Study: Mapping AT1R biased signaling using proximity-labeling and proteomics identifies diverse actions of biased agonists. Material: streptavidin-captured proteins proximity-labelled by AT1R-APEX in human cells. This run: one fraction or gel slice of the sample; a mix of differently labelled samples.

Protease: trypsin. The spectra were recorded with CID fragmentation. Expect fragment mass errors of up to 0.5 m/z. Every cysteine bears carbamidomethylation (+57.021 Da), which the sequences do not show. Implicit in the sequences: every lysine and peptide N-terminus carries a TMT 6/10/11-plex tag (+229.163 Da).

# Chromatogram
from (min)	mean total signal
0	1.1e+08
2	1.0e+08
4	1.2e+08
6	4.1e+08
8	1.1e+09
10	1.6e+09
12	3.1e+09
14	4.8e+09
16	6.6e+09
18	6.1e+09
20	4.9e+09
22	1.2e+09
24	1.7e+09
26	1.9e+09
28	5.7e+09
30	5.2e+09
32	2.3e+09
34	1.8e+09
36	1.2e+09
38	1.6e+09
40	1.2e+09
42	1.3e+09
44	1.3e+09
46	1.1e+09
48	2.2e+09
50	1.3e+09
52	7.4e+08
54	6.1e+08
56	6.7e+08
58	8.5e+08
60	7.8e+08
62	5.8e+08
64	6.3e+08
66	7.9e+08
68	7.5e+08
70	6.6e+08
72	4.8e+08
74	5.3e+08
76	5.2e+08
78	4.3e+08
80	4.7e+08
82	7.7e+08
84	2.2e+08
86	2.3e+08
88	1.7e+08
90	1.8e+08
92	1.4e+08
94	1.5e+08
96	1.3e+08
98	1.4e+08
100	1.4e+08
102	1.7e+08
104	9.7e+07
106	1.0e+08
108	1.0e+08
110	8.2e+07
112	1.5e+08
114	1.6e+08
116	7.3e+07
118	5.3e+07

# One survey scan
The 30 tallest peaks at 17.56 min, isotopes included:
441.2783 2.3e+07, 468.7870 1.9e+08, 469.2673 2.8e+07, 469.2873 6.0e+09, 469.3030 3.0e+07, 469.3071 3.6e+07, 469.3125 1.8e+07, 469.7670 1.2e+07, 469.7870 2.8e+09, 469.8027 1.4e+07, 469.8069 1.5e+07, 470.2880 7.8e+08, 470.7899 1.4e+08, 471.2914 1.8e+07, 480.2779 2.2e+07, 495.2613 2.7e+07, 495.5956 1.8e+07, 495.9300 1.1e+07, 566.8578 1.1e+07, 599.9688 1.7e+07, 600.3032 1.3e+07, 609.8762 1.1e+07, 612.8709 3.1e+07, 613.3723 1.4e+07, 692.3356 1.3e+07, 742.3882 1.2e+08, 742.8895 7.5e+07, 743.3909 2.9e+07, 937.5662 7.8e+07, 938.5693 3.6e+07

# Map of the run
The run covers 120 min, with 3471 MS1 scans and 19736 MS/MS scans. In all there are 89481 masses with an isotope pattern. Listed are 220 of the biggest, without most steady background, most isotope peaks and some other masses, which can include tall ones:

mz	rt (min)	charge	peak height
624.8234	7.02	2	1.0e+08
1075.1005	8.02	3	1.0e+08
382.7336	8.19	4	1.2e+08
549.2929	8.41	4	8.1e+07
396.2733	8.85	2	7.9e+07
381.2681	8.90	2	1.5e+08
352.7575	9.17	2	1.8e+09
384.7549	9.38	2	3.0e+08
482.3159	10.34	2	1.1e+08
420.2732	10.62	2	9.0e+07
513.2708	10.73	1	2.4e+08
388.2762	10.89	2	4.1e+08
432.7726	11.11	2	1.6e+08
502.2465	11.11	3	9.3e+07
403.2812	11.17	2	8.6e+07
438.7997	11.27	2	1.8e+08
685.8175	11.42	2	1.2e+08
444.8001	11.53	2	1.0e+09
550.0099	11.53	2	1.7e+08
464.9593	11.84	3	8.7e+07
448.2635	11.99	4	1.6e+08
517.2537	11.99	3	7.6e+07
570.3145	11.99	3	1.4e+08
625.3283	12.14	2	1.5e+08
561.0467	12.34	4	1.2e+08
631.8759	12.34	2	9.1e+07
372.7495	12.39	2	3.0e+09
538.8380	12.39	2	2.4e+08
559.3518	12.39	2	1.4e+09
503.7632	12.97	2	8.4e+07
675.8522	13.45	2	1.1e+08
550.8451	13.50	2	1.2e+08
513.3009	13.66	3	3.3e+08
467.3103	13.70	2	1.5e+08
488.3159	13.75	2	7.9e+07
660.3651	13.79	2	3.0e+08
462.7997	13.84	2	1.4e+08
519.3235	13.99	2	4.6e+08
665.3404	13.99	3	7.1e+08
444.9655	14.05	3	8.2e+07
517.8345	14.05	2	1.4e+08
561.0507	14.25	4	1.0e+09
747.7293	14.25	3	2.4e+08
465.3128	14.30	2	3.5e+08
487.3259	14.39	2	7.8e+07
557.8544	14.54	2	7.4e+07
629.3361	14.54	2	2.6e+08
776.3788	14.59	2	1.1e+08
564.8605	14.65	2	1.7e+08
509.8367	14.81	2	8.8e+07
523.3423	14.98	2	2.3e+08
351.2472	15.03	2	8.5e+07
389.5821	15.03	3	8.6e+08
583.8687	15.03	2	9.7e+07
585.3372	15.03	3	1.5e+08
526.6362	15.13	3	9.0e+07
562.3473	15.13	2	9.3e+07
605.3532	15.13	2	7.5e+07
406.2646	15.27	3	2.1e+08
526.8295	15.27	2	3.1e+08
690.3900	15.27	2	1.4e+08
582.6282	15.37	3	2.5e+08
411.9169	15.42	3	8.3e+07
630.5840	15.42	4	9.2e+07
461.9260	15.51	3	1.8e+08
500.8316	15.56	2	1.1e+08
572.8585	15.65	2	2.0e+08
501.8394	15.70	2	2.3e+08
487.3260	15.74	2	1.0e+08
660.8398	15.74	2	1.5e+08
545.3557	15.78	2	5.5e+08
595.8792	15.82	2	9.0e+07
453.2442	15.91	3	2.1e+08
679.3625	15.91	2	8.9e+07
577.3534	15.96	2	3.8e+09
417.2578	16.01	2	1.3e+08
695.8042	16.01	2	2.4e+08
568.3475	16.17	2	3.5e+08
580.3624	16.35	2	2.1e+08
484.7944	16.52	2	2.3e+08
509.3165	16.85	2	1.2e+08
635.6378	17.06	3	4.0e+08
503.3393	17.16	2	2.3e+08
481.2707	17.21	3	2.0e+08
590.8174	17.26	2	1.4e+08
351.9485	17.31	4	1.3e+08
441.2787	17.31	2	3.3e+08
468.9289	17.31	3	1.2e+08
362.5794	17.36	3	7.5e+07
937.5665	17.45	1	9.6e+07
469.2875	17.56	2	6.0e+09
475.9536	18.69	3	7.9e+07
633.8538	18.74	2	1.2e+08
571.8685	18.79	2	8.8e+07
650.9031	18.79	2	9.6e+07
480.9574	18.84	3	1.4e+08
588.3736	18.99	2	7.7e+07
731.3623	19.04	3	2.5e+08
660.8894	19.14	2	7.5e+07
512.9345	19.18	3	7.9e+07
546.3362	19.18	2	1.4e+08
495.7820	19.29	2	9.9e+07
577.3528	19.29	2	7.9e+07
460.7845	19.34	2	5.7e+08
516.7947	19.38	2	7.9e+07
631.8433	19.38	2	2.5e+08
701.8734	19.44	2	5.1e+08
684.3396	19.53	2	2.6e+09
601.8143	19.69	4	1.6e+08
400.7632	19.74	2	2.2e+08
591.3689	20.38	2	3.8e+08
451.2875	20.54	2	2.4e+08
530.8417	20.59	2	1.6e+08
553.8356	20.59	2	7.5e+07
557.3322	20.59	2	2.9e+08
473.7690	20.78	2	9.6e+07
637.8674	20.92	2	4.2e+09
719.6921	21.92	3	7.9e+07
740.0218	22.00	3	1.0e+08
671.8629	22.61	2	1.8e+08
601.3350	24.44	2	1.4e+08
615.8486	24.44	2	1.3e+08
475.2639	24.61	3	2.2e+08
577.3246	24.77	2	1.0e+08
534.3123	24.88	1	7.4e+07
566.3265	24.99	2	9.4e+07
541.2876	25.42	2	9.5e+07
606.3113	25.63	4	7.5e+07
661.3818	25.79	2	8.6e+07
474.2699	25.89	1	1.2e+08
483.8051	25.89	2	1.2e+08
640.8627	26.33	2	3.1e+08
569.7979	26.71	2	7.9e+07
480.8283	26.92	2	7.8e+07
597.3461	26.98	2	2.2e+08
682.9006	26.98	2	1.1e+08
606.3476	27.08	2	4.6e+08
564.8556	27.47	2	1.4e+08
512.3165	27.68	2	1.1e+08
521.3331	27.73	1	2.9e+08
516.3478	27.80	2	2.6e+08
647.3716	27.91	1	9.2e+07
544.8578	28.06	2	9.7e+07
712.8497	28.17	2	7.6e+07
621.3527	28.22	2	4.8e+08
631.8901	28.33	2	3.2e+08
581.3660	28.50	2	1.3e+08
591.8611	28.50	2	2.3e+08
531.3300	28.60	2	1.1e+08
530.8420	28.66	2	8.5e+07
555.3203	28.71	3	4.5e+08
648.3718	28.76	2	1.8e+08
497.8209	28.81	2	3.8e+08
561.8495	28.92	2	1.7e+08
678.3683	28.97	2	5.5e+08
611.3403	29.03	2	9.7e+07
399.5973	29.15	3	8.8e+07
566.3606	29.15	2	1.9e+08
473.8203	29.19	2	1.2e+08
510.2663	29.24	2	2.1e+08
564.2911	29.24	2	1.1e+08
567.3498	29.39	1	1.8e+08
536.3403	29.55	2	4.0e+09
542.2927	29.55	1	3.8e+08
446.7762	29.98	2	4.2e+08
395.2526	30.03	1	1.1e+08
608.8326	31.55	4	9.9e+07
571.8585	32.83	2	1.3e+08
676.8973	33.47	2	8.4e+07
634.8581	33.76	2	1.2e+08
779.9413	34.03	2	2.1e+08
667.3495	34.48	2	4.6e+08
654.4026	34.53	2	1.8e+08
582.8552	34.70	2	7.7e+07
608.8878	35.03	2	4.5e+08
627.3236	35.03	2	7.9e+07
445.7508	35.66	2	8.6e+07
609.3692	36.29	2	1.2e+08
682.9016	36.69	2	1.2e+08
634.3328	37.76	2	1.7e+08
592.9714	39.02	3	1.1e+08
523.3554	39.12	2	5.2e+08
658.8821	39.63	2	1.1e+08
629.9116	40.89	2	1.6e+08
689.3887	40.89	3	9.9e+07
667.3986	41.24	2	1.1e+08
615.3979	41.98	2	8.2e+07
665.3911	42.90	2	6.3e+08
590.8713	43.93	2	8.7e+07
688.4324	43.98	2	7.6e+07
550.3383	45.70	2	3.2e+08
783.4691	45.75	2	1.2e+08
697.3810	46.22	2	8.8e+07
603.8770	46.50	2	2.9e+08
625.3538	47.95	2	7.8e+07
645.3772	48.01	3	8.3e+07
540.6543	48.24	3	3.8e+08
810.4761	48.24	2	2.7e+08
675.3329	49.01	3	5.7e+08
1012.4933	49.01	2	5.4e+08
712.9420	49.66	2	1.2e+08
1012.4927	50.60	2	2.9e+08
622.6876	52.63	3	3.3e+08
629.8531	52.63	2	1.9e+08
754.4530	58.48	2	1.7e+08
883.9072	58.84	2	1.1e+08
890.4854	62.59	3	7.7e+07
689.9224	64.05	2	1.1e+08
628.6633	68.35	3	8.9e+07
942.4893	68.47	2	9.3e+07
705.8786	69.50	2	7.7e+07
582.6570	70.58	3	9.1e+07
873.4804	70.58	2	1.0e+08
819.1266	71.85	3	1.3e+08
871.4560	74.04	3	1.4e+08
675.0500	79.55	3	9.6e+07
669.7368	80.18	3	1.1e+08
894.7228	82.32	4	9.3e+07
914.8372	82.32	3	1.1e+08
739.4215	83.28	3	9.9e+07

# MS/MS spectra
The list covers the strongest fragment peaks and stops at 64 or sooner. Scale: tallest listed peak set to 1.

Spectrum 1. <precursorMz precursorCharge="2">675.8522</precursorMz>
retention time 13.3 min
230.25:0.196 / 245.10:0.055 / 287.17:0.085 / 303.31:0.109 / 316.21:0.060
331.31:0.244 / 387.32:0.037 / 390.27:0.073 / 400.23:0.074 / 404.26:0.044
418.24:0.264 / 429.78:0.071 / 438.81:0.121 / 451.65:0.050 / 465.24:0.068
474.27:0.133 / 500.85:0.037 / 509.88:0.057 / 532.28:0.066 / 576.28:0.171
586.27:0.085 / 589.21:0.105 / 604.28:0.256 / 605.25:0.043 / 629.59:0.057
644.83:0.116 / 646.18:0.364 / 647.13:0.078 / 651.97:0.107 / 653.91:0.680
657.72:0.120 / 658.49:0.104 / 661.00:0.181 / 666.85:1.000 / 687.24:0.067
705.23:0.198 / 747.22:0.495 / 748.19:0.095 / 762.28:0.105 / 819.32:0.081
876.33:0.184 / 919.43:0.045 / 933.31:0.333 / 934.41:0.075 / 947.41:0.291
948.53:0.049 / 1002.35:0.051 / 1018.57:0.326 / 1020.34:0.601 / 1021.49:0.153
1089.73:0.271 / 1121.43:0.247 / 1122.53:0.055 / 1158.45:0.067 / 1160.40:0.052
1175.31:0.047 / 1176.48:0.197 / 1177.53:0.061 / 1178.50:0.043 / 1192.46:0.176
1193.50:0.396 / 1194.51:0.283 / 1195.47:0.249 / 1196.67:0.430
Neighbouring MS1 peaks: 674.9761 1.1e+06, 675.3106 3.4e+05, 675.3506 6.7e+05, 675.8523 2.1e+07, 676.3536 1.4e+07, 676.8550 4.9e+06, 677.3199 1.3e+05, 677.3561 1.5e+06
Labelled peaks: {"y4": 404.26, "y6 +GA": 532.28, "y7 +G": 589.21, "y8 +G": 646.18, "y9 +T": 747.22, "y10 +W": 933.31, "y11 +S": 1020.34, "b1 +T": 331.31, "b2 +S": 418.24, "b3 +W": 604.28, "b4 +T": 705.23, "b5 +G": 762.28, "b6 +G": 819.32, "b7 +G": 876.33, "b8 +A": 947.41, "b9 +A": 1018.57, "b11 +AS": 1176.48, "y2-NH3": 245.10, "y3-NH3": 316.21, "y11-H2O": 1002.35, "b2-H2O": 400.23, "b3-H2O": 586.27, "b4-H2O": 687.24, "b11-H2O": 1158.45, "a2": 390.27, "a3": 576.28, "a8": 919.43, "parent-H2O++": 666.85, "b3 M+1": 605.25, "y8 M+1": 647.13, "y9 M+1": 748.19, "y10 M+1": 934.41, "b8 M+1": 948.53, "y11 M+1": 1021.49, "b11 M+1": 1177.53}
Best match: TSWTGGGAAASR
Est. probability: 0.99

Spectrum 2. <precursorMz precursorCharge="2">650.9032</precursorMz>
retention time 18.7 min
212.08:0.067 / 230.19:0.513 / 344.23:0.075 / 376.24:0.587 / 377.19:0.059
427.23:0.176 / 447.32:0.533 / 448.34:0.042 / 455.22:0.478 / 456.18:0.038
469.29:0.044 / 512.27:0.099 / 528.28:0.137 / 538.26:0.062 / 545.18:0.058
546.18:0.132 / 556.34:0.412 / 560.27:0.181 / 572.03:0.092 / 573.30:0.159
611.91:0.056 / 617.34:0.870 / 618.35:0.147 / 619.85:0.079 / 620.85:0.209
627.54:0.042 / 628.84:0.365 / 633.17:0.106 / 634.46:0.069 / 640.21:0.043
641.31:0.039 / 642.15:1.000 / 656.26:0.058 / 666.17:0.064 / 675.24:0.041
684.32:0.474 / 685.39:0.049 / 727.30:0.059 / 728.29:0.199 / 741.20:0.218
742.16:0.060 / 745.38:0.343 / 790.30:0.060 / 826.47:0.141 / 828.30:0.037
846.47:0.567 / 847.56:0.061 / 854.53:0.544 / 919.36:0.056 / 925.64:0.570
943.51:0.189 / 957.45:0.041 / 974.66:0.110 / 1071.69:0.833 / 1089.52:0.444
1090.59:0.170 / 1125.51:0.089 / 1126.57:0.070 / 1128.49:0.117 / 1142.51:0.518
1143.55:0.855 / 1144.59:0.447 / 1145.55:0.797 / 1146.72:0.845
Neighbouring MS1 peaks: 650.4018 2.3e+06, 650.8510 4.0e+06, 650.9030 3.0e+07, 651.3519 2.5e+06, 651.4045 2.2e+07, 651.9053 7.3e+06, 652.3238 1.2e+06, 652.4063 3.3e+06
Labelled peaks: {"y1 +K": 376.24, "y2 +A": 447.32, "y3 +L": 560.27, "y4 +G": 617.34, "y5 +Q": 745.38, "y6 +T": 846.47, "y7 +Q": 974.66, "b2 +PQ": 455.22, "b3 +T": 556.34, "b4 +Q": 684.32, "b5 +G": 741.20, "b6 +L": 854.53, "b7 +A": 925.64, "y5-NH3": 728.29, "y7-NH3": 957.45, "b3-H2O": 538.26, "a2": 427.23, "a3": 528.28, "a4": 656.26, "a6": 826.47, "parent-H2O++": 642.15, "y1 M+1": 377.19, "y2 M+1": 448.34, "b2 M+1": 456.18, "y4 M+1": 618.35, "b4 M+1": 685.39, "b5 M+1": 742.16, "y6 M+1": 847.56}
Best match: PQTQGLAK
Est. probability: 0.99

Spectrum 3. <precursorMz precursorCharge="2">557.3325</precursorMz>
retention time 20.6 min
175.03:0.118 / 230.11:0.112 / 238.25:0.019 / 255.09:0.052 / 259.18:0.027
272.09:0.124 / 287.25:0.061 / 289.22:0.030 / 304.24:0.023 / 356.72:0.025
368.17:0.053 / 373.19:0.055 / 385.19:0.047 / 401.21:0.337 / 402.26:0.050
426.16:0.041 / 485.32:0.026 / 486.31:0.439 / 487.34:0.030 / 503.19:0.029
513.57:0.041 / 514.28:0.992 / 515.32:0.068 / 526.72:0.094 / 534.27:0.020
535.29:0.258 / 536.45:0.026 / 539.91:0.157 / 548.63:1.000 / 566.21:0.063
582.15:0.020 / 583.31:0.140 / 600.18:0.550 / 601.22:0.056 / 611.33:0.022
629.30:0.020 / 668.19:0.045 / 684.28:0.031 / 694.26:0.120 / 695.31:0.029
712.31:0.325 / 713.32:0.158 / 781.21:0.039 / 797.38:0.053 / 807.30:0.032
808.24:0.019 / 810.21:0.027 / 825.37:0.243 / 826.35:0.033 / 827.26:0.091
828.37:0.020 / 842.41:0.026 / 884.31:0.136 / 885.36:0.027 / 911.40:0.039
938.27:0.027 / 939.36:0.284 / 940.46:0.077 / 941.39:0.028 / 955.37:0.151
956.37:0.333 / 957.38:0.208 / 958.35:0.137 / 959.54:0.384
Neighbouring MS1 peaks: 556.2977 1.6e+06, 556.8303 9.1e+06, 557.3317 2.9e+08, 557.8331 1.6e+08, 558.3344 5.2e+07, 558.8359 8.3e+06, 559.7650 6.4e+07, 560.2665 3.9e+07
Labelled peaks: {"y1 +R": 175.03, "y2 +N": 289.22, "y4 +TL": 503.19, "y5 +P": 600.18, "y7 +NI": 827.26, "b1 +G": 287.25, "b2 +N": 401.21, "b3 +I": 514.28, "b4 +P": 611.33, "b5 +T": 712.31, "b6 +L": 825.37, "b7 +N": 939.36, "y2-NH3": 272.09, "y3-NH3": 385.19, "y4-H2O": 485.32, "y5-H2O": 582.15, "b5-H2O": 694.26, "b6-H2O": 807.30, "a1": 259.18, "a2": 373.19, "a3": 486.31, "a5": 684.28, "a6": 797.38, "a7": 911.40, "y5-NH3 or a4": 583.31, "parent-H2O++": 548.63, "b3 M+1": 515.32, "y5 M+1": 601.22, "b6 M+1": 826.35, "y7 M+1": 828.37, "b7 M+1": 940.46}
Best match: GNIPTLNR
Est. probability: 0.99

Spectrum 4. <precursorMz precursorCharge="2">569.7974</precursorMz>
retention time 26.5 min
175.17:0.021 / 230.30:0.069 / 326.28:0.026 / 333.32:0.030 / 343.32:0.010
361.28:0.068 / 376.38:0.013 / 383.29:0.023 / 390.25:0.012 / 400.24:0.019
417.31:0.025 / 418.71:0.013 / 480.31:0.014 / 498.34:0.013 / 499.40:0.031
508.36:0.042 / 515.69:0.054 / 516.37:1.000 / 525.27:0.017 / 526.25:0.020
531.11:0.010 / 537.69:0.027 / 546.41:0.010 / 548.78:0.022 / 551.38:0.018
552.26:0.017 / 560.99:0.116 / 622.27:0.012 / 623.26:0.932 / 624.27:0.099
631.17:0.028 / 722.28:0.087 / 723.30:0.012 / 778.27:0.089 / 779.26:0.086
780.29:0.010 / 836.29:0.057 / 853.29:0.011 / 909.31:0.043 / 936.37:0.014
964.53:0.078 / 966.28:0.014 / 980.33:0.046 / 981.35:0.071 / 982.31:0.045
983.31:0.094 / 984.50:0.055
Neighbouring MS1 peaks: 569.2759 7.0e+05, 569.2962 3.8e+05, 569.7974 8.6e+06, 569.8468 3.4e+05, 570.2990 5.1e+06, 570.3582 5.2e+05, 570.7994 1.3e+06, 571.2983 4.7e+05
Labelled peaks: {"y1 +R": 175.17, "y4 +GGQ": 417.31, "y5 +V": 516.37, "y6 +D": 631.17, "y7 +F": 778.27, "b1 +M": 361.28, "b2 +F": 508.36, "b3 +D": 623.26, "b4 +V": 722.28, "b6 +GG": 836.29, "b7 +Q": 964.53, "a1": 333.32, "parent-H2O++": 560.99, "b3 M+1": 624.27, "b4 M+1": 723.30}
Best match: MFDVGGQR
Est. probability: 0.99

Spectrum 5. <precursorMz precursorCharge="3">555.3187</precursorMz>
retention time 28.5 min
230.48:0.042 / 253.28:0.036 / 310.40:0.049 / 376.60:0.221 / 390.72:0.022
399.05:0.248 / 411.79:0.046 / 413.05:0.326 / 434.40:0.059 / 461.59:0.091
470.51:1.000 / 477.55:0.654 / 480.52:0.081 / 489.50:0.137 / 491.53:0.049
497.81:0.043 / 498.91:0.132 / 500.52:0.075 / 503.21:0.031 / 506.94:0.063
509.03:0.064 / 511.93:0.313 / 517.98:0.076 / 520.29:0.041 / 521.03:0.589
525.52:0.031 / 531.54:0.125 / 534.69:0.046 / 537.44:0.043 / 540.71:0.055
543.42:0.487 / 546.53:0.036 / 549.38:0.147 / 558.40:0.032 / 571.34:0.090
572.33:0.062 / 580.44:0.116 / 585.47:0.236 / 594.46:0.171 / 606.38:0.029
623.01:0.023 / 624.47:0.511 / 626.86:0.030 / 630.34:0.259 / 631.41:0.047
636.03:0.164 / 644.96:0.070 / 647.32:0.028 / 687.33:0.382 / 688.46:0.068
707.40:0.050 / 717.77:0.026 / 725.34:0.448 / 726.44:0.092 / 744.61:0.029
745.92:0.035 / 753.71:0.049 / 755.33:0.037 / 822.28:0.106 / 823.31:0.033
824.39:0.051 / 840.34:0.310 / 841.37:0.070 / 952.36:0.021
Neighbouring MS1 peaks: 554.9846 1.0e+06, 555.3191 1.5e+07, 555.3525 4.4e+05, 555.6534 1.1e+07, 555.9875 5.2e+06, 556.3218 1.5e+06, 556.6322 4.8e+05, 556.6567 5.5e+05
Labelled peaks: {"y2 +TK": 477.55, "y3 +F": 624.47, "y4 +T": 725.34, "y5 +D": 840.34, "y6++ +H": 489.50, "y7++ +G": 517.98, "b3 +STL": 531.54, "b4 +V": 630.34, "b5 +G": 687.33, "b6 +H": 824.39, "b6++": 413.05, "b7++ +D": 470.51, "b8++ +T": 521.03, "b9++ +F": 594.46, "b10++ +T": 644.96, "y3-H2O": 606.38, "y4-H2O": 707.40, "y6-H2O++": 480.52, "b7-H2O++": 461.59, "b8-H2O++": 511.93, "b9-H2O++": 585.47, "b10-H2O++": 636.03, "parent-H2O+++": 549.38, "b4 M+1": 631.41, "b5 M+1": 688.46, "y4 M+1": 726.44, "y5 M+1": 841.37}
Best match: STLVGHDTFTK
Est. probability: 0.99

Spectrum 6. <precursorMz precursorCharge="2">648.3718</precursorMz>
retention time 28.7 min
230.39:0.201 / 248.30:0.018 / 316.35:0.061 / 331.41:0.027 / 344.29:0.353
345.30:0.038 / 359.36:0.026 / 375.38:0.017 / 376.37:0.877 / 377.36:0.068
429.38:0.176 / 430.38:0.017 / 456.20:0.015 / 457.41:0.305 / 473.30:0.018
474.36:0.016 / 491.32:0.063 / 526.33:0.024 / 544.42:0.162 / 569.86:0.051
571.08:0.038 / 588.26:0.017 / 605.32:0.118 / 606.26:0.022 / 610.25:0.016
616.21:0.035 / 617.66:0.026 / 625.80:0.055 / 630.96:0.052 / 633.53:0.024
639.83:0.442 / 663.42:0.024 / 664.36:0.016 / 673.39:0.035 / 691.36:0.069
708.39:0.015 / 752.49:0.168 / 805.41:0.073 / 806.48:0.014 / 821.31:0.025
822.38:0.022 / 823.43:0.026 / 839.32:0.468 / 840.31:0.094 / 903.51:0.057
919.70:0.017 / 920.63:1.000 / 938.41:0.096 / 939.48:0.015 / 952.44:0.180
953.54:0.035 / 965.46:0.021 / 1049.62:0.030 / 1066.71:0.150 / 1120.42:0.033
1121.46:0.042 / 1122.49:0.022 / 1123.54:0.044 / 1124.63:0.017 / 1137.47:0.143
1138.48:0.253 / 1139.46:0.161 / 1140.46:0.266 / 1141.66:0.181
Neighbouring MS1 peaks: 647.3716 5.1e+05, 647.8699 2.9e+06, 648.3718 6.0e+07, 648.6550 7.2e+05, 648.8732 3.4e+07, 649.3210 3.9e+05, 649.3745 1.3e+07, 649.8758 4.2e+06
Labelled peaks: {"y1 +K": 376.37, "y2 +D": 491.32, "y3 +N": 605.32, "y4 +F": 752.49, "y5 +S": 839.32, "y6 +I": 952.44, "b1 +N": 344.29, "b2 +I": 457.41, "b3 +S": 544.42, "b4 +F": 691.36, "b5 +N": 805.41, "b6 +D": 920.63, "y1-NH3": 359.36, "b3-H2O": 526.33, "b4-H2O": 673.39, "b6-NH3": 903.51, "a1": 316.35, "a2": 429.38, "a4": 663.42, "parent-H2O++": 639.83, "y1 M+1": 377.36, "y3 M+1": 606.26, "b5 M+1": 806.48, "y5 M+1": 840.31, "y6 M+1": 953.54}
Best match: NISFNDK
Est. probability: 0.99

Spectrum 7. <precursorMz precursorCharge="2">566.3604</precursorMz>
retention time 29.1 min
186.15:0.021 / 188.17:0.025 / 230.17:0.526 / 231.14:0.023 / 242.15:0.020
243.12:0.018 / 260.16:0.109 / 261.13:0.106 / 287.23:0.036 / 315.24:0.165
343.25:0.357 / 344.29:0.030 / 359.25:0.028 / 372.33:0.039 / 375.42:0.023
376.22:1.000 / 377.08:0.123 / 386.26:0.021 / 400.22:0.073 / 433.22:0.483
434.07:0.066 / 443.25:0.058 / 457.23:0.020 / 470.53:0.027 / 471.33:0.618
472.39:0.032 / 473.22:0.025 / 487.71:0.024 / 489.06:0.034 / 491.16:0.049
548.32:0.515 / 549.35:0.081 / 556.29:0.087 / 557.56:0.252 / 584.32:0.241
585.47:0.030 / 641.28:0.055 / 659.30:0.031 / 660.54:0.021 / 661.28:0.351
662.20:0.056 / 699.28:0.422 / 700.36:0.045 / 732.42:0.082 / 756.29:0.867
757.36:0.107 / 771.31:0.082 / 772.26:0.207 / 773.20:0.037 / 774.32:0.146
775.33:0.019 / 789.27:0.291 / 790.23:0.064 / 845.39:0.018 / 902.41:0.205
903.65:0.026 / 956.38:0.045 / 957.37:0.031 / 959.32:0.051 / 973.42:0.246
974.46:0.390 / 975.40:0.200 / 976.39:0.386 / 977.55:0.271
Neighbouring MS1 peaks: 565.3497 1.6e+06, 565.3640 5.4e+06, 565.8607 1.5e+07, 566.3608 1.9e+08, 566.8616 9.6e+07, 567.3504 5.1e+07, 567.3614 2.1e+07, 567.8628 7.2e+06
Labelled peaks: {"y1 +K": 376.22, "y2 +G": 433.22, "y3 +D": 548.32, "y4 +L": 661.28, "y5 +A": 732.42, "b1 +G": 287.23, "b2 +L": 400.22, "b3 +A": 471.33, "b4 +L": 584.32, "b5 +D": 699.28, "b6 +G": 756.29, "y1-NH3": 359.25, "a2": 372.33, "a3": 443.25, "a4": 556.29, "parent-H2O++": 557.56, "y1 M+1": 377.08, "y2 M+1": 434.07, "b3 M+1": 472.39, "y3 M+1": 549.35, "b4 M+1": 585.47, "y4 M+1": 662.20, "b5 M+1": 700.36, "b6 M+1": 757.36}
Best match: GLALDGK
Est. probability: 0.98

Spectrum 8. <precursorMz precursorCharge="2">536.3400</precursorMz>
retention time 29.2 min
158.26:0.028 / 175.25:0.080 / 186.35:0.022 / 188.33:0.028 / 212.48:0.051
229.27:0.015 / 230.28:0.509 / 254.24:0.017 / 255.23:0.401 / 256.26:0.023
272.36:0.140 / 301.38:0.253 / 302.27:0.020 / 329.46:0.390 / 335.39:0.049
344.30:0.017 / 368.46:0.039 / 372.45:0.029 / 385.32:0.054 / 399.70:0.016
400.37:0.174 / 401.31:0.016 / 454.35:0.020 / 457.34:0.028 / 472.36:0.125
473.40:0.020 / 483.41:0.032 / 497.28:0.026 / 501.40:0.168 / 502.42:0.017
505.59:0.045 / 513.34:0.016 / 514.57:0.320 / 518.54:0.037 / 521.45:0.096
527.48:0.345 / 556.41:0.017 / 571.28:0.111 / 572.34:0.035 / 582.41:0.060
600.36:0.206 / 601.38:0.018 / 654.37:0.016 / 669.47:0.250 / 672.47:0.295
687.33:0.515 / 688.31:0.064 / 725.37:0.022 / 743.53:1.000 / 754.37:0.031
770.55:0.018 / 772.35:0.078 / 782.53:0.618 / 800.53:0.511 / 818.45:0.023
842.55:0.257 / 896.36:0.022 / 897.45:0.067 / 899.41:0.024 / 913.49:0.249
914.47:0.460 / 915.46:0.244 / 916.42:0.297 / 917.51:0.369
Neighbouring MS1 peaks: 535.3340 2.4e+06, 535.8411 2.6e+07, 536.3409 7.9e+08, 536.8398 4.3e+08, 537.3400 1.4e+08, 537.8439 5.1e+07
Labelled peaks: {"y1 +R": 175.25, "y2 +P": 272.36, "y3 +L": 385.32, "y4 +S": 472.36, "y5 +V": 571.28, "y6 +T": 672.47, "y7 +A": 743.53, "b1 +V": 329.46, "b2 +A": 400.37, "b3 +T": 501.40, "b4 +V": 600.36, "b6 +SL": 800.53, "y2-H2O": 254.24, "y2-NH3": 255.23, "y4-H2O": 454.35, "b3-H2O": 483.41, "b4-H2O": 582.41, "b5-H2O": 669.47, "b6-H2O": 782.53, "a1": 301.38, "parent-H2O++": 527.48, "b2 M+1": 401.31, "b3 M+1": 502.42, "y5 M+1": 572.34, "b4 M+1": 601.38}
Best match: VATVSLPR
Est. probability: 0.99

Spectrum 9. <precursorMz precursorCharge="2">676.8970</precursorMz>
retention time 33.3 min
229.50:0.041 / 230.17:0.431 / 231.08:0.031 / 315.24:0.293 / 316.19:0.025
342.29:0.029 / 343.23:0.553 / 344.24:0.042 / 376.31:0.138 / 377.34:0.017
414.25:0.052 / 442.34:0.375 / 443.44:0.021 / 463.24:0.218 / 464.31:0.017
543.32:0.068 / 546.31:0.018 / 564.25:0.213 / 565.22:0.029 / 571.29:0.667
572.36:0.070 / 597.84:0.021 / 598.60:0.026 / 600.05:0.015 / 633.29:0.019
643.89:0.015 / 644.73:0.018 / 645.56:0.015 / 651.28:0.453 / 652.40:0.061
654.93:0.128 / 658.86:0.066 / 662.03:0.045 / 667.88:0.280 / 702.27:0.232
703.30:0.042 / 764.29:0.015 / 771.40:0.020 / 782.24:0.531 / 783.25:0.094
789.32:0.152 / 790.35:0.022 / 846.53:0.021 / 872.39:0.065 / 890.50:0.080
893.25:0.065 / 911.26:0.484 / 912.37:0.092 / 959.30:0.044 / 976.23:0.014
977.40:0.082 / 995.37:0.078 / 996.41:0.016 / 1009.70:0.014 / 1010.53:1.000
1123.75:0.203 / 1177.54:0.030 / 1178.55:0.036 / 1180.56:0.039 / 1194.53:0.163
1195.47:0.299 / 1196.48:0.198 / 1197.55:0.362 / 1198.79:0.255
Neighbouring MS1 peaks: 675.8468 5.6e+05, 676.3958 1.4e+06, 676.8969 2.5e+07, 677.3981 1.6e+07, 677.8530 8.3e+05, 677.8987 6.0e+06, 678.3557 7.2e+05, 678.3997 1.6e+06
Labelled peaks: {"y1 +K": 376.31, "y2 +S": 463.24, "y3 +T": 564.25, "y4 +S": 651.28, "y5 +M": 782.24, "y6 +E": 911.26, "y7 +V": 1010.53, "b1 +I": 343.23, "b2 +V": 442.34, "b3 +E": 571.29, "b4 +M": 702.27, "b5 +S": 789.32, "b6 +T": 890.50, "b7 +S": 977.40, "y4-H2O": 633.29, "y5-H2O": 764.29, "b5-H2O": 771.40, "b6-H2O": 872.39, "b7-H2O": 959.30, "a1": 315.24, "a2": 414.25, "a3": 543.32, "parent-H2O++": 667.88, "y1 M+1": 377.34, "b2 M+1": 443.44, "y2 M+1": 464.31, "y3 M+1": 565.22, "b3 M+1": 572.36, "y4 M+1": 652.40, "b4 M+1": 703.30, "y5 M+1": 783.25, "b5 M+1": 790.35, "y6 M+1": 912.37}
Best match: IVEMSTSK
Est. probability: 0.99

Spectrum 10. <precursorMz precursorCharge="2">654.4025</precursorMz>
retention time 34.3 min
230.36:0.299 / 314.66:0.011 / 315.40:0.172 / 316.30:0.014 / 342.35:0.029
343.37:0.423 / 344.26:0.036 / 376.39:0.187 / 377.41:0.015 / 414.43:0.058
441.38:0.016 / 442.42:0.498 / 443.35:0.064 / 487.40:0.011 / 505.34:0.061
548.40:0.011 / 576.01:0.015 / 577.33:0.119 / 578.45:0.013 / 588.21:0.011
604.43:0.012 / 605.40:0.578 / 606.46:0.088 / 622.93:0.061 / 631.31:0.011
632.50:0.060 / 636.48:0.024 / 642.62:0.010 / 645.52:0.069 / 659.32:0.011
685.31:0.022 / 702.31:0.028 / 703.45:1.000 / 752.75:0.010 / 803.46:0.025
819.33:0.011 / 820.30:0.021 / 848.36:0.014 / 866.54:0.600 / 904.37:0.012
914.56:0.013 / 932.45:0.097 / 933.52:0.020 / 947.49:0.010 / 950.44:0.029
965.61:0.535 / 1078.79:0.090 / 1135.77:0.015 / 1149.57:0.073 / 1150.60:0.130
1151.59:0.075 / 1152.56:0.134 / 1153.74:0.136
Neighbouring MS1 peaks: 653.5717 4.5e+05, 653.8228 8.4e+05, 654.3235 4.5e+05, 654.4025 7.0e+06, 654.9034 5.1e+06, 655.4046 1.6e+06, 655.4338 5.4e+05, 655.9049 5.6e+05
Labelled peaks: {"y1 +K": 376.39, "y2 +E": 505.34, "y3 +T": 606.46, "y4 +P": 703.45, "y5 +Y": 866.54, "y6 +V": 965.61, "b1 +I": 343.37, "b2 +V": 442.42, "b3 +Y": 605.40, "b5 +PT": 803.46, "b6 +E": 932.45, "a1": 315.40, "a2": 414.43, "a3": 577.33, "parent-H2O++": 645.52, "y1 M+1": 377.41, "b2 M+1": 443.35, "b6 M+1": 933.52}
Best match: IVYPTEK
Est. probability: 0.99

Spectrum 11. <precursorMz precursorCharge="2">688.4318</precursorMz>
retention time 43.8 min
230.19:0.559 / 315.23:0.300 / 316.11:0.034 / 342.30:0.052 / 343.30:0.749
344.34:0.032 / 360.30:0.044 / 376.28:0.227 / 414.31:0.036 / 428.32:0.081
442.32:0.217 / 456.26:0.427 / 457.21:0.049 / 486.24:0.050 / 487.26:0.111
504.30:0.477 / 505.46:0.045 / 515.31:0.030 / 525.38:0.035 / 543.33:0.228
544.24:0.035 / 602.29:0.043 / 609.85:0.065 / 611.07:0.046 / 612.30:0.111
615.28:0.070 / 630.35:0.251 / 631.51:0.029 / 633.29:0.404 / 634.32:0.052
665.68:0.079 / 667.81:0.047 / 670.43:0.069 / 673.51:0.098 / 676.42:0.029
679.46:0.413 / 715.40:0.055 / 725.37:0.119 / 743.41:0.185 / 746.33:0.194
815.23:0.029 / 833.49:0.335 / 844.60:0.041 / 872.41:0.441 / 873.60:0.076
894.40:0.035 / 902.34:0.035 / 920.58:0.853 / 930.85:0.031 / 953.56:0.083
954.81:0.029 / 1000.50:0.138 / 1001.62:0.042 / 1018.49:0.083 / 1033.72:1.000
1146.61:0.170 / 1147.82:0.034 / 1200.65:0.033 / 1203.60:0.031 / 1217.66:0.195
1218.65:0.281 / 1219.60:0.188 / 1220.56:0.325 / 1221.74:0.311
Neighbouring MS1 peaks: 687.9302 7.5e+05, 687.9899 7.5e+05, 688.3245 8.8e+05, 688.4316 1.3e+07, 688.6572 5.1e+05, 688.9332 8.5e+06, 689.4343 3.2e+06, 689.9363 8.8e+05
Labelled peaks: {"y1 +K": 376.28, "y2 +Q": 504.30, "y3 +E": 633.29, "y4 +I": 746.33, "y5 +S": 833.49, "y6 +S": 920.58, "y7 +I": 1033.72, "b1 +I": 343.30, "b2 +I": 456.26, "b3 +S": 543.33, "b4 +S": 630.35, "b5 +I": 743.41, "b6 +E": 872.41, "b7 +Q": 1000.50, "y2-H2O": 486.24, "y2-NH3": 487.26, "y3-H2O": 615.28, "b3-H2O": 525.38, "b4-H2O": 612.30, "b5-H2O": 725.37, "a1": 315.23, "a2": 428.32, "a3": 515.31, "a5": 715.40, "parent-H2O++": 679.46, "b2 M+1": 457.21, "y2 M+1": 505.46, "b3 M+1": 544.24, "b4 M+1": 631.51, "y3 M+1": 634.32, "b6 M+1": 873.60, "b7 M+1": 1001.62}
Best match: IISSIEQK
Est. probability: 0.99

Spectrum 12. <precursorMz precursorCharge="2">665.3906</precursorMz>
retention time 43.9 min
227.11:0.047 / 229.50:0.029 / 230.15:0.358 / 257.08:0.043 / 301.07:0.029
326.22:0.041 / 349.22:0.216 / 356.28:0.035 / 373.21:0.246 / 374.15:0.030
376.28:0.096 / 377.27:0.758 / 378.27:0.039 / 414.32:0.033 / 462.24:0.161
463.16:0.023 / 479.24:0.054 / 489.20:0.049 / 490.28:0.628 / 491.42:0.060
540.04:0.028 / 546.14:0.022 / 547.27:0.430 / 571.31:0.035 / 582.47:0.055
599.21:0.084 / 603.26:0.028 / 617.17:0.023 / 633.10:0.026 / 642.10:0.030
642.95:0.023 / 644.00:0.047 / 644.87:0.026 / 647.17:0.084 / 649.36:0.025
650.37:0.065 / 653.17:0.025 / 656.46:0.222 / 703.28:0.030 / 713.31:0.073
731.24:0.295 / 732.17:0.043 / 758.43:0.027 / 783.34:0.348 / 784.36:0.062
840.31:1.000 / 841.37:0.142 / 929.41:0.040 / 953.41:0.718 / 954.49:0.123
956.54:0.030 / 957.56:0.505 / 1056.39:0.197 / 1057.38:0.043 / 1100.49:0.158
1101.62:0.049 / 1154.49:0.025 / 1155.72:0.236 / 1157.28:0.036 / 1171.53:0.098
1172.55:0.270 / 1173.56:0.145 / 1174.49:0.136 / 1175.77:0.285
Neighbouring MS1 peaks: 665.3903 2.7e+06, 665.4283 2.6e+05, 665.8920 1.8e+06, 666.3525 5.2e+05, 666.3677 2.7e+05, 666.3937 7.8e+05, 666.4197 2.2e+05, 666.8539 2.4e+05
Labelled peaks: {"y3 +VVR": 373.21, "y5 +PE": 599.21, "y7 +PS": 783.34, "y8 +G": 840.31, "y9 +I": 953.41, "b1 +F": 377.27, "b2 +I": 490.28, "b3 +G": 547.27, "b5 +PS": 731.24, "b7 +PE": 957.56, "b8 +V": 1056.39, "b9 +V": 1155.72, "y2-NH3": 257.08, "y3-NH3": 356.28, "b5-H2O": 713.31, "a1": 349.22, "a2": 462.24, "a7": 929.41, "parent-H2O++": 656.46, "y3 M+1": 374.15, "b1 M+1": 378.27, "b2 M+1": 491.42, "b5 M+1": 732.17, "y7 M+1": 784.36, "y8 M+1": 841.37, "y9 M+1": 954.49, "b8 M+1": 1057.38}
Best match: FIGPSPEVVR
Est. probability: 0.99

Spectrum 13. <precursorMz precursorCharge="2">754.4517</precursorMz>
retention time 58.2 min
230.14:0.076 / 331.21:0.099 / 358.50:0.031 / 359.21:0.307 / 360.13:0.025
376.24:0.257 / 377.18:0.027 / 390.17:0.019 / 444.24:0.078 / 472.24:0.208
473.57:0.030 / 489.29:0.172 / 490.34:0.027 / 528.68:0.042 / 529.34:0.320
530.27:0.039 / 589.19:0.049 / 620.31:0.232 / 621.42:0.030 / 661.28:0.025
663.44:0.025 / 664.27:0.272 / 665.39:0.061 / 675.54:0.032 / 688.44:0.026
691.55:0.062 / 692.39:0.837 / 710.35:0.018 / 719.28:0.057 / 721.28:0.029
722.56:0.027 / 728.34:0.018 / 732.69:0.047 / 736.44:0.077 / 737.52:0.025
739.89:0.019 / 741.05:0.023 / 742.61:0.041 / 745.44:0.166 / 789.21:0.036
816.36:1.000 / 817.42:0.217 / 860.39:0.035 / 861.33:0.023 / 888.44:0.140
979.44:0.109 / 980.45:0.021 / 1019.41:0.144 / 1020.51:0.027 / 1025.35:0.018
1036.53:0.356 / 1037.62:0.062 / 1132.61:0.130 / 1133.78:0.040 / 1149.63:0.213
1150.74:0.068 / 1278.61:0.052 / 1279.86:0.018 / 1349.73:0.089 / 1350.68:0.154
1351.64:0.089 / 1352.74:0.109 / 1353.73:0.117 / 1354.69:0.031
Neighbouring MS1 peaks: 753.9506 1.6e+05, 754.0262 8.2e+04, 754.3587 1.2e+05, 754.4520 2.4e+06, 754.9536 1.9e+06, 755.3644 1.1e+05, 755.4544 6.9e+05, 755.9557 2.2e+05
Labelled peaks: {"y1 +K": 376.24, "y2 +I": 489.29, "y3 +M": 620.31, "y4 +V": 719.28, "y5 +P": 816.36, "y6 +Y": 979.44, "y7 +G": 1036.53, "y8 +I": 1149.63, "b1 +E": 359.21, "b2 +I": 472.24, "b3 +G": 529.34, "b4 +Y": 692.39, "b6 +PV": 888.44, "b7 +M": 1019.41, "b8 +I": 1132.61, "a1": 331.21, "a2": 444.24, "a4": 664.27, "a6": 860.39, "parent-H2O++": 745.44, "y1 M+1": 377.18, "b3 M+1": 530.27, "y3 M+1": 621.42, "y5 M+1": 817.42, "y6 M+1": 980.45, "b7 M+1": 1020.51, "y7 M+1": 1037.62, "b8 M+1": 1133.78, "y8 M+1": 1150.74}
Best match: EIGYPVMIK
Est. probability: 0.99

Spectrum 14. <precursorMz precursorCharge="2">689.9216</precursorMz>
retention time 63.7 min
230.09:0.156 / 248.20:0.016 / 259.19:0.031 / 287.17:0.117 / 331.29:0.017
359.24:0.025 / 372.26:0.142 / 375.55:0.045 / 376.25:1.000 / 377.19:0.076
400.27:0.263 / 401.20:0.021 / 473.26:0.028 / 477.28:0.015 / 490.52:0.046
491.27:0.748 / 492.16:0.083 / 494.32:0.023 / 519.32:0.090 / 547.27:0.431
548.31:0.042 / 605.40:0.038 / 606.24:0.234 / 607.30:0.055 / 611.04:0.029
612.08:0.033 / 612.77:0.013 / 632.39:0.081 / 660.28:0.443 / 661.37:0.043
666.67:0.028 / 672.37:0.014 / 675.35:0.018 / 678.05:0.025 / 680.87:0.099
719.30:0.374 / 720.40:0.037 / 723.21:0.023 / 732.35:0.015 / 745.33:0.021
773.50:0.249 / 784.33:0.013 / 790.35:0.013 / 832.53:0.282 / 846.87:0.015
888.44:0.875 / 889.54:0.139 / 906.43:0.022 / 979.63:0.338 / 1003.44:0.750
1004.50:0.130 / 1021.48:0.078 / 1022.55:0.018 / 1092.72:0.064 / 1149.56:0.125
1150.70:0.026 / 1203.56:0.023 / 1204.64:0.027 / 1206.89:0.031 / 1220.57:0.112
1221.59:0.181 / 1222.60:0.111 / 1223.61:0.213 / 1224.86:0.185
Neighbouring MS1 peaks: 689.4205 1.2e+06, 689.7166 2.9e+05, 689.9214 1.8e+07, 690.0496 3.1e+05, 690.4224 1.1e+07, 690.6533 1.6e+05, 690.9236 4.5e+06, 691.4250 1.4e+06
Labelled peaks: {"y1 +K": 376.25, "y2 +D": 491.27, "y3 +D": 606.24, "y4 +I": 719.30, "y5 +I": 832.53, "y6 +F": 979.63, "y6++": 490.52, "y7 +L": 1092.72, "b1 +G": 287.17, "b2 +L": 400.27, "b3 +F": 547.27, "b4 +I": 660.28, "b5 +I": 773.50, "b6 +D": 888.44, "b7 +D": 1003.44, "y1-NH3": 359.24, "y2-H2O": 473.26, "a1": 259.19, "a2": 372.26, "a3": 519.32, "a4": 632.39, "parent-H2O++": 680.87, "y1 M+1": 377.19, "b2 M+1": 401.20, "y2 M+1": 492.16, "b3 M+1": 548.31, "y3 M+1": 607.30, "b4 M+1": 661.37, "y4 M+1": 720.40, "b6 M+1": 889.54, "b7 M+1": 1004.50}
Best match: GLFIIDDK
Est. probability: 0.99

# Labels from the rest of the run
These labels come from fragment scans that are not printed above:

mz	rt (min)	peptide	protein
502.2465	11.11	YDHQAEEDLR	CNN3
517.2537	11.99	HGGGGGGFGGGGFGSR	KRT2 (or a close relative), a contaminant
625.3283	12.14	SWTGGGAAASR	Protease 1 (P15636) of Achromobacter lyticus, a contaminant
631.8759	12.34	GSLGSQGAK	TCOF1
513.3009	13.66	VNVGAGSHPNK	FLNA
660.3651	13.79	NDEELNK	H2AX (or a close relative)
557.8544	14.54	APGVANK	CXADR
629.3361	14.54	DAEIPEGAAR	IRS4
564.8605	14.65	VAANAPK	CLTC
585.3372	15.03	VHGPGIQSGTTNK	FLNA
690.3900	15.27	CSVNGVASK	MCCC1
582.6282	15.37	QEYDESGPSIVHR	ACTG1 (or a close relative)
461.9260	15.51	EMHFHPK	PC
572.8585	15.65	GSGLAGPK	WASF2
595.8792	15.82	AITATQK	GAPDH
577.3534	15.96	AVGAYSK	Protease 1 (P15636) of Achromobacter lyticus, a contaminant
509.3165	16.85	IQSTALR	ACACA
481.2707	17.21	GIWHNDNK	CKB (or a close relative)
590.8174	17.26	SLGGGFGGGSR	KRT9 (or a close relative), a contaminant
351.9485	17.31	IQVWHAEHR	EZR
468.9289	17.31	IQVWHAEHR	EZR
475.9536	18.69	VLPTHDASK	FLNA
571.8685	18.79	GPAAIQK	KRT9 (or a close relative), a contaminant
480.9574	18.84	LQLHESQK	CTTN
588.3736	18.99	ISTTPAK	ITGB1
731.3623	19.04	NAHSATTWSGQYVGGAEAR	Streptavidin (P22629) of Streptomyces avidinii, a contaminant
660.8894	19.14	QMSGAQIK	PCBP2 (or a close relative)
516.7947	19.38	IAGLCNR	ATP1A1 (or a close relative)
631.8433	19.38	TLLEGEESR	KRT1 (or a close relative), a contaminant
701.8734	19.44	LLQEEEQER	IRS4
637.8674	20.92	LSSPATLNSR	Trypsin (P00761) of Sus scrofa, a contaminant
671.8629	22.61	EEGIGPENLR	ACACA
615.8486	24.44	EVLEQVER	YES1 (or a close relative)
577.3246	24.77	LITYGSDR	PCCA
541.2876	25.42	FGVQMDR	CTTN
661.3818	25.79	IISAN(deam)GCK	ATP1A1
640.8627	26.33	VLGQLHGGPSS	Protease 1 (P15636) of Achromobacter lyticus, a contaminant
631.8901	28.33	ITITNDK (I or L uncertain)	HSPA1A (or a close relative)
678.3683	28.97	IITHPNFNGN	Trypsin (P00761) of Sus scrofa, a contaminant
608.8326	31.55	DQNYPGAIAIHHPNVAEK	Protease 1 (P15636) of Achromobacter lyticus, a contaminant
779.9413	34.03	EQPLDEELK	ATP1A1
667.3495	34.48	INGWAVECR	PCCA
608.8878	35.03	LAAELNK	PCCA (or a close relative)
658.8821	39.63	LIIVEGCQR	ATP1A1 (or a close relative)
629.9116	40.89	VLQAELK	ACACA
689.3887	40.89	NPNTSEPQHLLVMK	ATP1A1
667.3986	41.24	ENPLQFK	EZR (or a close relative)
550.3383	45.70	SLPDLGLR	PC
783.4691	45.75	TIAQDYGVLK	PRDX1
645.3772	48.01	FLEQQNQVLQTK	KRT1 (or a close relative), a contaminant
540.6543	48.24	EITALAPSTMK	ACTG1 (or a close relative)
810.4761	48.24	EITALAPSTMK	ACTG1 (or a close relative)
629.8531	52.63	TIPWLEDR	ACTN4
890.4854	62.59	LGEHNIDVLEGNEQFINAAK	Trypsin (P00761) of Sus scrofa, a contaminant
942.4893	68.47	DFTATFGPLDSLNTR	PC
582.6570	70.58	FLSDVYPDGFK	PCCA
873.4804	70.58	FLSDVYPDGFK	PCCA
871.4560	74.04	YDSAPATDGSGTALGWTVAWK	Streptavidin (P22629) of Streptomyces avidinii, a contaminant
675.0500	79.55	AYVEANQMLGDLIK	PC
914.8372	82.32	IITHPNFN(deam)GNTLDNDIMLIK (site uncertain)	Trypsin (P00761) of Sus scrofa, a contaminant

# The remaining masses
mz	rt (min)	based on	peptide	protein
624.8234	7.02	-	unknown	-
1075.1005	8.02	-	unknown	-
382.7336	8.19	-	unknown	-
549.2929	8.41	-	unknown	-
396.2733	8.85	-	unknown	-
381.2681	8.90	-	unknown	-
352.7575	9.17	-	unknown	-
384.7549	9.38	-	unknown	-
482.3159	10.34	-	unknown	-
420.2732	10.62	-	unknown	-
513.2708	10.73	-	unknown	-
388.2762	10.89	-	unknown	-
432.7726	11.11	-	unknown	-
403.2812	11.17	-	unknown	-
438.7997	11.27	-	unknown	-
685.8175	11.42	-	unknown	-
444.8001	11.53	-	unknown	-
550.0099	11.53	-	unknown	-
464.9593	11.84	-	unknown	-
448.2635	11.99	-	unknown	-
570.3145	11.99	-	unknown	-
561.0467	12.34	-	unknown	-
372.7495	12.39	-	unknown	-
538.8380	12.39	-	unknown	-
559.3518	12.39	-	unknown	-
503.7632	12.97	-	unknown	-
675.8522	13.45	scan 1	TSWTGGGAAASR	Protease 1 (P15636) of Achromobacter lyticus, a contaminant
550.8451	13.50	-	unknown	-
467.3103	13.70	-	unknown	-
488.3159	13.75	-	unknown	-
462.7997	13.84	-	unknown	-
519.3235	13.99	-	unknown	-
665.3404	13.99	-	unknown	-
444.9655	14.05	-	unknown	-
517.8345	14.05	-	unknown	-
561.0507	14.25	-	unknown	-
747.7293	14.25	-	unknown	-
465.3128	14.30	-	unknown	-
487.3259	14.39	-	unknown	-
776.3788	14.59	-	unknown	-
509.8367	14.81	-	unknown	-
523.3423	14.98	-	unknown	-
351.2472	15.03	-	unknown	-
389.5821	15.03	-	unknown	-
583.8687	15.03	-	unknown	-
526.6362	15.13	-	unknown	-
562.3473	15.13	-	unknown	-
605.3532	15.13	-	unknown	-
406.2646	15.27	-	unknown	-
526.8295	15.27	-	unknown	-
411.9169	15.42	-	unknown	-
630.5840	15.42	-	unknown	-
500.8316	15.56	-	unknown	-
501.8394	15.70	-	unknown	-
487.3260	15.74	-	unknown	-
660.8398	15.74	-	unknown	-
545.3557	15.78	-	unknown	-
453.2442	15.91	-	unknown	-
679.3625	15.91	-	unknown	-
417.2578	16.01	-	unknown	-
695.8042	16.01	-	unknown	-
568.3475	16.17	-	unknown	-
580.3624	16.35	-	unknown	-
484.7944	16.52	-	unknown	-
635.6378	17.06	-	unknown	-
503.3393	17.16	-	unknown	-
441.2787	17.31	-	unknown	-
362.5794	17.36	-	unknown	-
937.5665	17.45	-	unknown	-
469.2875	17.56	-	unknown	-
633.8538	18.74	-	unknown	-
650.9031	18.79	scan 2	PQTQGLAK	YES1 (or a close relative)
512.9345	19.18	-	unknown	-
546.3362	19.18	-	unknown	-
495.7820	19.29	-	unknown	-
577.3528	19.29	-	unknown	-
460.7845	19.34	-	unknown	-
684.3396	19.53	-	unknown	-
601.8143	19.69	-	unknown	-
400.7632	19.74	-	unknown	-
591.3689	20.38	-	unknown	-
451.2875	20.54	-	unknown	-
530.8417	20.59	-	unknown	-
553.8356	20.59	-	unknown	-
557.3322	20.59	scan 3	GNIPTLNR	ACACA
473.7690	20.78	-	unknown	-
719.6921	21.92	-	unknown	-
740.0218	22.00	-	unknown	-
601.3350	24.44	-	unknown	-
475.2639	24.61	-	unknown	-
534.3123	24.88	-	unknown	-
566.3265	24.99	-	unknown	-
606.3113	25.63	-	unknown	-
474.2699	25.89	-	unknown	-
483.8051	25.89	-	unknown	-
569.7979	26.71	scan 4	MFDVGGQR	GNAS (or a close relative)
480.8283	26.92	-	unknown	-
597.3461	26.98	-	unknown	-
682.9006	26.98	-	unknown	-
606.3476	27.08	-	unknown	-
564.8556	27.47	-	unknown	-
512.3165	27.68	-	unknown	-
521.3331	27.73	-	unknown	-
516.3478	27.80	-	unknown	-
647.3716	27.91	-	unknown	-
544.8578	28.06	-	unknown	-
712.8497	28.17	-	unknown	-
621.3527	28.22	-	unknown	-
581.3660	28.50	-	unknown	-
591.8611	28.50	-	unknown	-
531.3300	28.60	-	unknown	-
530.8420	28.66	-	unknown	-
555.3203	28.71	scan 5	STLVGHDTFTK	Streptavidin (P22629) of Streptomyces avidinii, a contaminant
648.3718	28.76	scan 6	NISFNDK	EZR (or a close relative)
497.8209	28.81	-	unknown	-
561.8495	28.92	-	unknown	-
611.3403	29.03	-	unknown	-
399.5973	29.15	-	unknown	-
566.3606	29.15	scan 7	GLALDGK	ARRB2 (or a close relative)
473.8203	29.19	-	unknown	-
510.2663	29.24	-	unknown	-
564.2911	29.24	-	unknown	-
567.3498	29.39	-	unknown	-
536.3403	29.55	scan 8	VATVSLPR	Trypsin (P00761) of Sus scrofa, a contaminant
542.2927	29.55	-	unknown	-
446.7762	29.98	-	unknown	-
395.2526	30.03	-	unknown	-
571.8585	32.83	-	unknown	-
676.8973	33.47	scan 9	IVEMSTSK	EIF5A (or a close relative)
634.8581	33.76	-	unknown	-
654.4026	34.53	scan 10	IVYPTEK	LASP1
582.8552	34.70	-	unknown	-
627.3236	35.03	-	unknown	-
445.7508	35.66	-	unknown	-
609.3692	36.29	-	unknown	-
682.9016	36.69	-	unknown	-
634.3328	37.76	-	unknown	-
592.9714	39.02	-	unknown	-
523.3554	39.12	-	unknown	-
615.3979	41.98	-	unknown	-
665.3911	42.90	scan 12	FIGPSPEVVR	PC
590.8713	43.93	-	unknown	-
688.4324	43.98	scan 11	IISSIEQK	YWHAE
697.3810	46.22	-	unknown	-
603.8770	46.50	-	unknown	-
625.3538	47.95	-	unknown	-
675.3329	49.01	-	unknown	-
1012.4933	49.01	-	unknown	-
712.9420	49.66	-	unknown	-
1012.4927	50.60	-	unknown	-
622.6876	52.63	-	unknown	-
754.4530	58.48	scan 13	EIGYPVMIK	PCCA
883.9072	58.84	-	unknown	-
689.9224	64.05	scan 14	GLFIIDDK	PRDX1 (or a close relative)
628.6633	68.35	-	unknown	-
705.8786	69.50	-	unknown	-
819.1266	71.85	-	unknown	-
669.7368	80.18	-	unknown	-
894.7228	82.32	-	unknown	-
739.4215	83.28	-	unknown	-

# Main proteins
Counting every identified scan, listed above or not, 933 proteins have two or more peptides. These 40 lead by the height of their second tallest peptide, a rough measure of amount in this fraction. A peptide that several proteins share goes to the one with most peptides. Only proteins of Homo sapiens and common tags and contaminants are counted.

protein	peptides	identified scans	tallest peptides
Trypsin (P00761, Sus scrofa), a common contaminant	14	91	4.2e+09 4.0e+09 5.5e+08
Propionyl-CoA carboxylase alpha chain, mitochondrial (PCCA, P05165)	49	91	4.6e+08 4.5e+08 2.4e+08
Pyruvate carboxylase, mitochondrial (PC, P11498)	59	82	6.3e+08 3.2e+08 1.8e+08
Protease 1 (P15636, Achromobacter lyticus), a common contaminant	22	42	3.8e+09 3.1e+08 1.5e+08
Actin, cytoplasmic 2 (ACTG1, P63261)	25	75	4.3e+08 2.7e+08 2.5e+08
Insulin receptor substrate 4 (IRS4, O14654)	29	33	5.1e+08 2.6e+08 2.4e+07
Streptavidin (P22629, Streptomyces avidinii), a common contaminant	26	42	4.5e+08 2.5e+08 1.4e+08
Heat shock 70 kDa protein 1A (HSPA1A, P0DMV8)	27	35	3.2e+08 2.2e+08 1.8e+08
Acetyl-CoA carboxylase 1 (ACACA, Q13085)	84	114	2.9e+08 1.8e+08 1.6e+08
Filamin-A (FLNA, P21333)	48	52	3.3e+08 1.5e+08 7.9e+07
Tubulin alpha-1B chain (TUBA1B, P68363) (or a close relative)	20	22	2.3e+08 1.3e+08 6.6e+07
Ezrin (EZR, P15311)	17	20	1.8e+08 1.2e+08 1.1e+08
Sodium/potassium-transporting ATPase subunit alpha-1 (ATP1A1, P05023)	24	30	2.1e+08 1.1e+08 9.9e+07
Peroxiredoxin-1 (PRDX1, Q06830)	8	13	1.2e+08 1.1e+08 6.0e+07
Tyrosine-protein kinase Yes (YES1, P07947)	8	8	1.3e+08 9.6e+07 3.4e+07
Src substrate cortactin (CTTN, Q14247)	14	16	1.4e+08 9.5e+07 4.0e+07
Keratin, type I cytoskeletal 9 (KRT9, P35527), a common contaminant	18	22	1.4e+08 8.8e+07 3.7e+07
Keratin, type II cytoskeletal 1 (KRT1, P04264), a common contaminant	17	21	2.5e+08 8.3e+07 7.3e+07
Ubiquitin-ribosomal protein eS31 fusion protein (RPS27A, P62979) (or a close relative)	3	4	1.8e+08 8.0e+07 4.1e+07
Alpha-actinin-4 (ACTN4, O43707)	42	51	1.9e+08 7.7e+07 5.7e+07
Keratin, type II cytoskeletal 2 epidermal (KRT2, P35908), a common contaminant	15	16	1.2e+08 7.6e+07 3.2e+07
Histone H1.4 (H1-4, P10412) (or a close relative)	4	5	3.4e+08 7.2e+07 4.2e+06
Clathrin heavy chain 1 (CLTC, Q00610)	52	62	1.7e+08 6.3e+07 3.4e+07
Band 4.1-like protein 2 (EPB41L2, O43491)	20	23	7.3e+07 6.3e+07 3.1e+07
Guanine nucleotide-binding protein G(s) subunit alpha isoforms short (GNAS, P63092)	11	11	7.9e+07 6.3e+07 2.3e+07
14-3-3 protein epsilon (YWHAE, P62258)	6	7	7.6e+07 5.8e+07 9.6e+06
Heat shock cognate 71 kDa protein (HSPA8, P11142)	16	18	1.3e+08 5.7e+07 4.4e+07
Beta-arrestin-2 (ARRB2, P32121)	3	3	1.9e+08 5.3e+07 8.6e+06
Integrin beta-1 (ITGB1, P05556)	9	11	7.7e+07 5.1e+07 2.9e+07
Histone H4 (H4C1, P62805)	5	5	5.1e+07 5.0e+07 1.1e+07
Junction plakoglobin (JUP, P14923)	22	23	5.6e+07 4.8e+07 3.7e+07
Coxsackievirus and adenovirus receptor (CXADR, P78310)	7	7	7.4e+07 4.8e+07 8.0e+06
Synaptosomal-associated protein 23 (SNAP23, O00161)	13	16	5.8e+07 4.6e+07 2.2e+07
Nucleolin (NCL, P19338)	6	6	4.5e+07 4.5e+07 9.0e+06
Catenin delta-1 (CTNND1, O60716)	21	24	6.8e+07 4.1e+07 2.1e+07
Methylcrotonoyl-CoA carboxylase subunit alpha, mitochondrial (MCCC1, Q96RQ3)	28	38	1.4e+08 4.0e+07 1.5e+07
Abl interactor 1 (ABI1, Q8IZP0)	7	7	4.1e+07 3.4e+07 8.0e+06
Actin-binding protein WASF2 (WASF2, Q9Y6W5)	6	6	2.0e+08 3.3e+07 8.9e+06
Filamin-B (FLNB, O75369)	35	35	5.8e+07 3.1e+07 3.0e+07
Elongation factor 2 (EEF2, P13639)	15	17	6.0e+07 3.0e+07 1.2e+07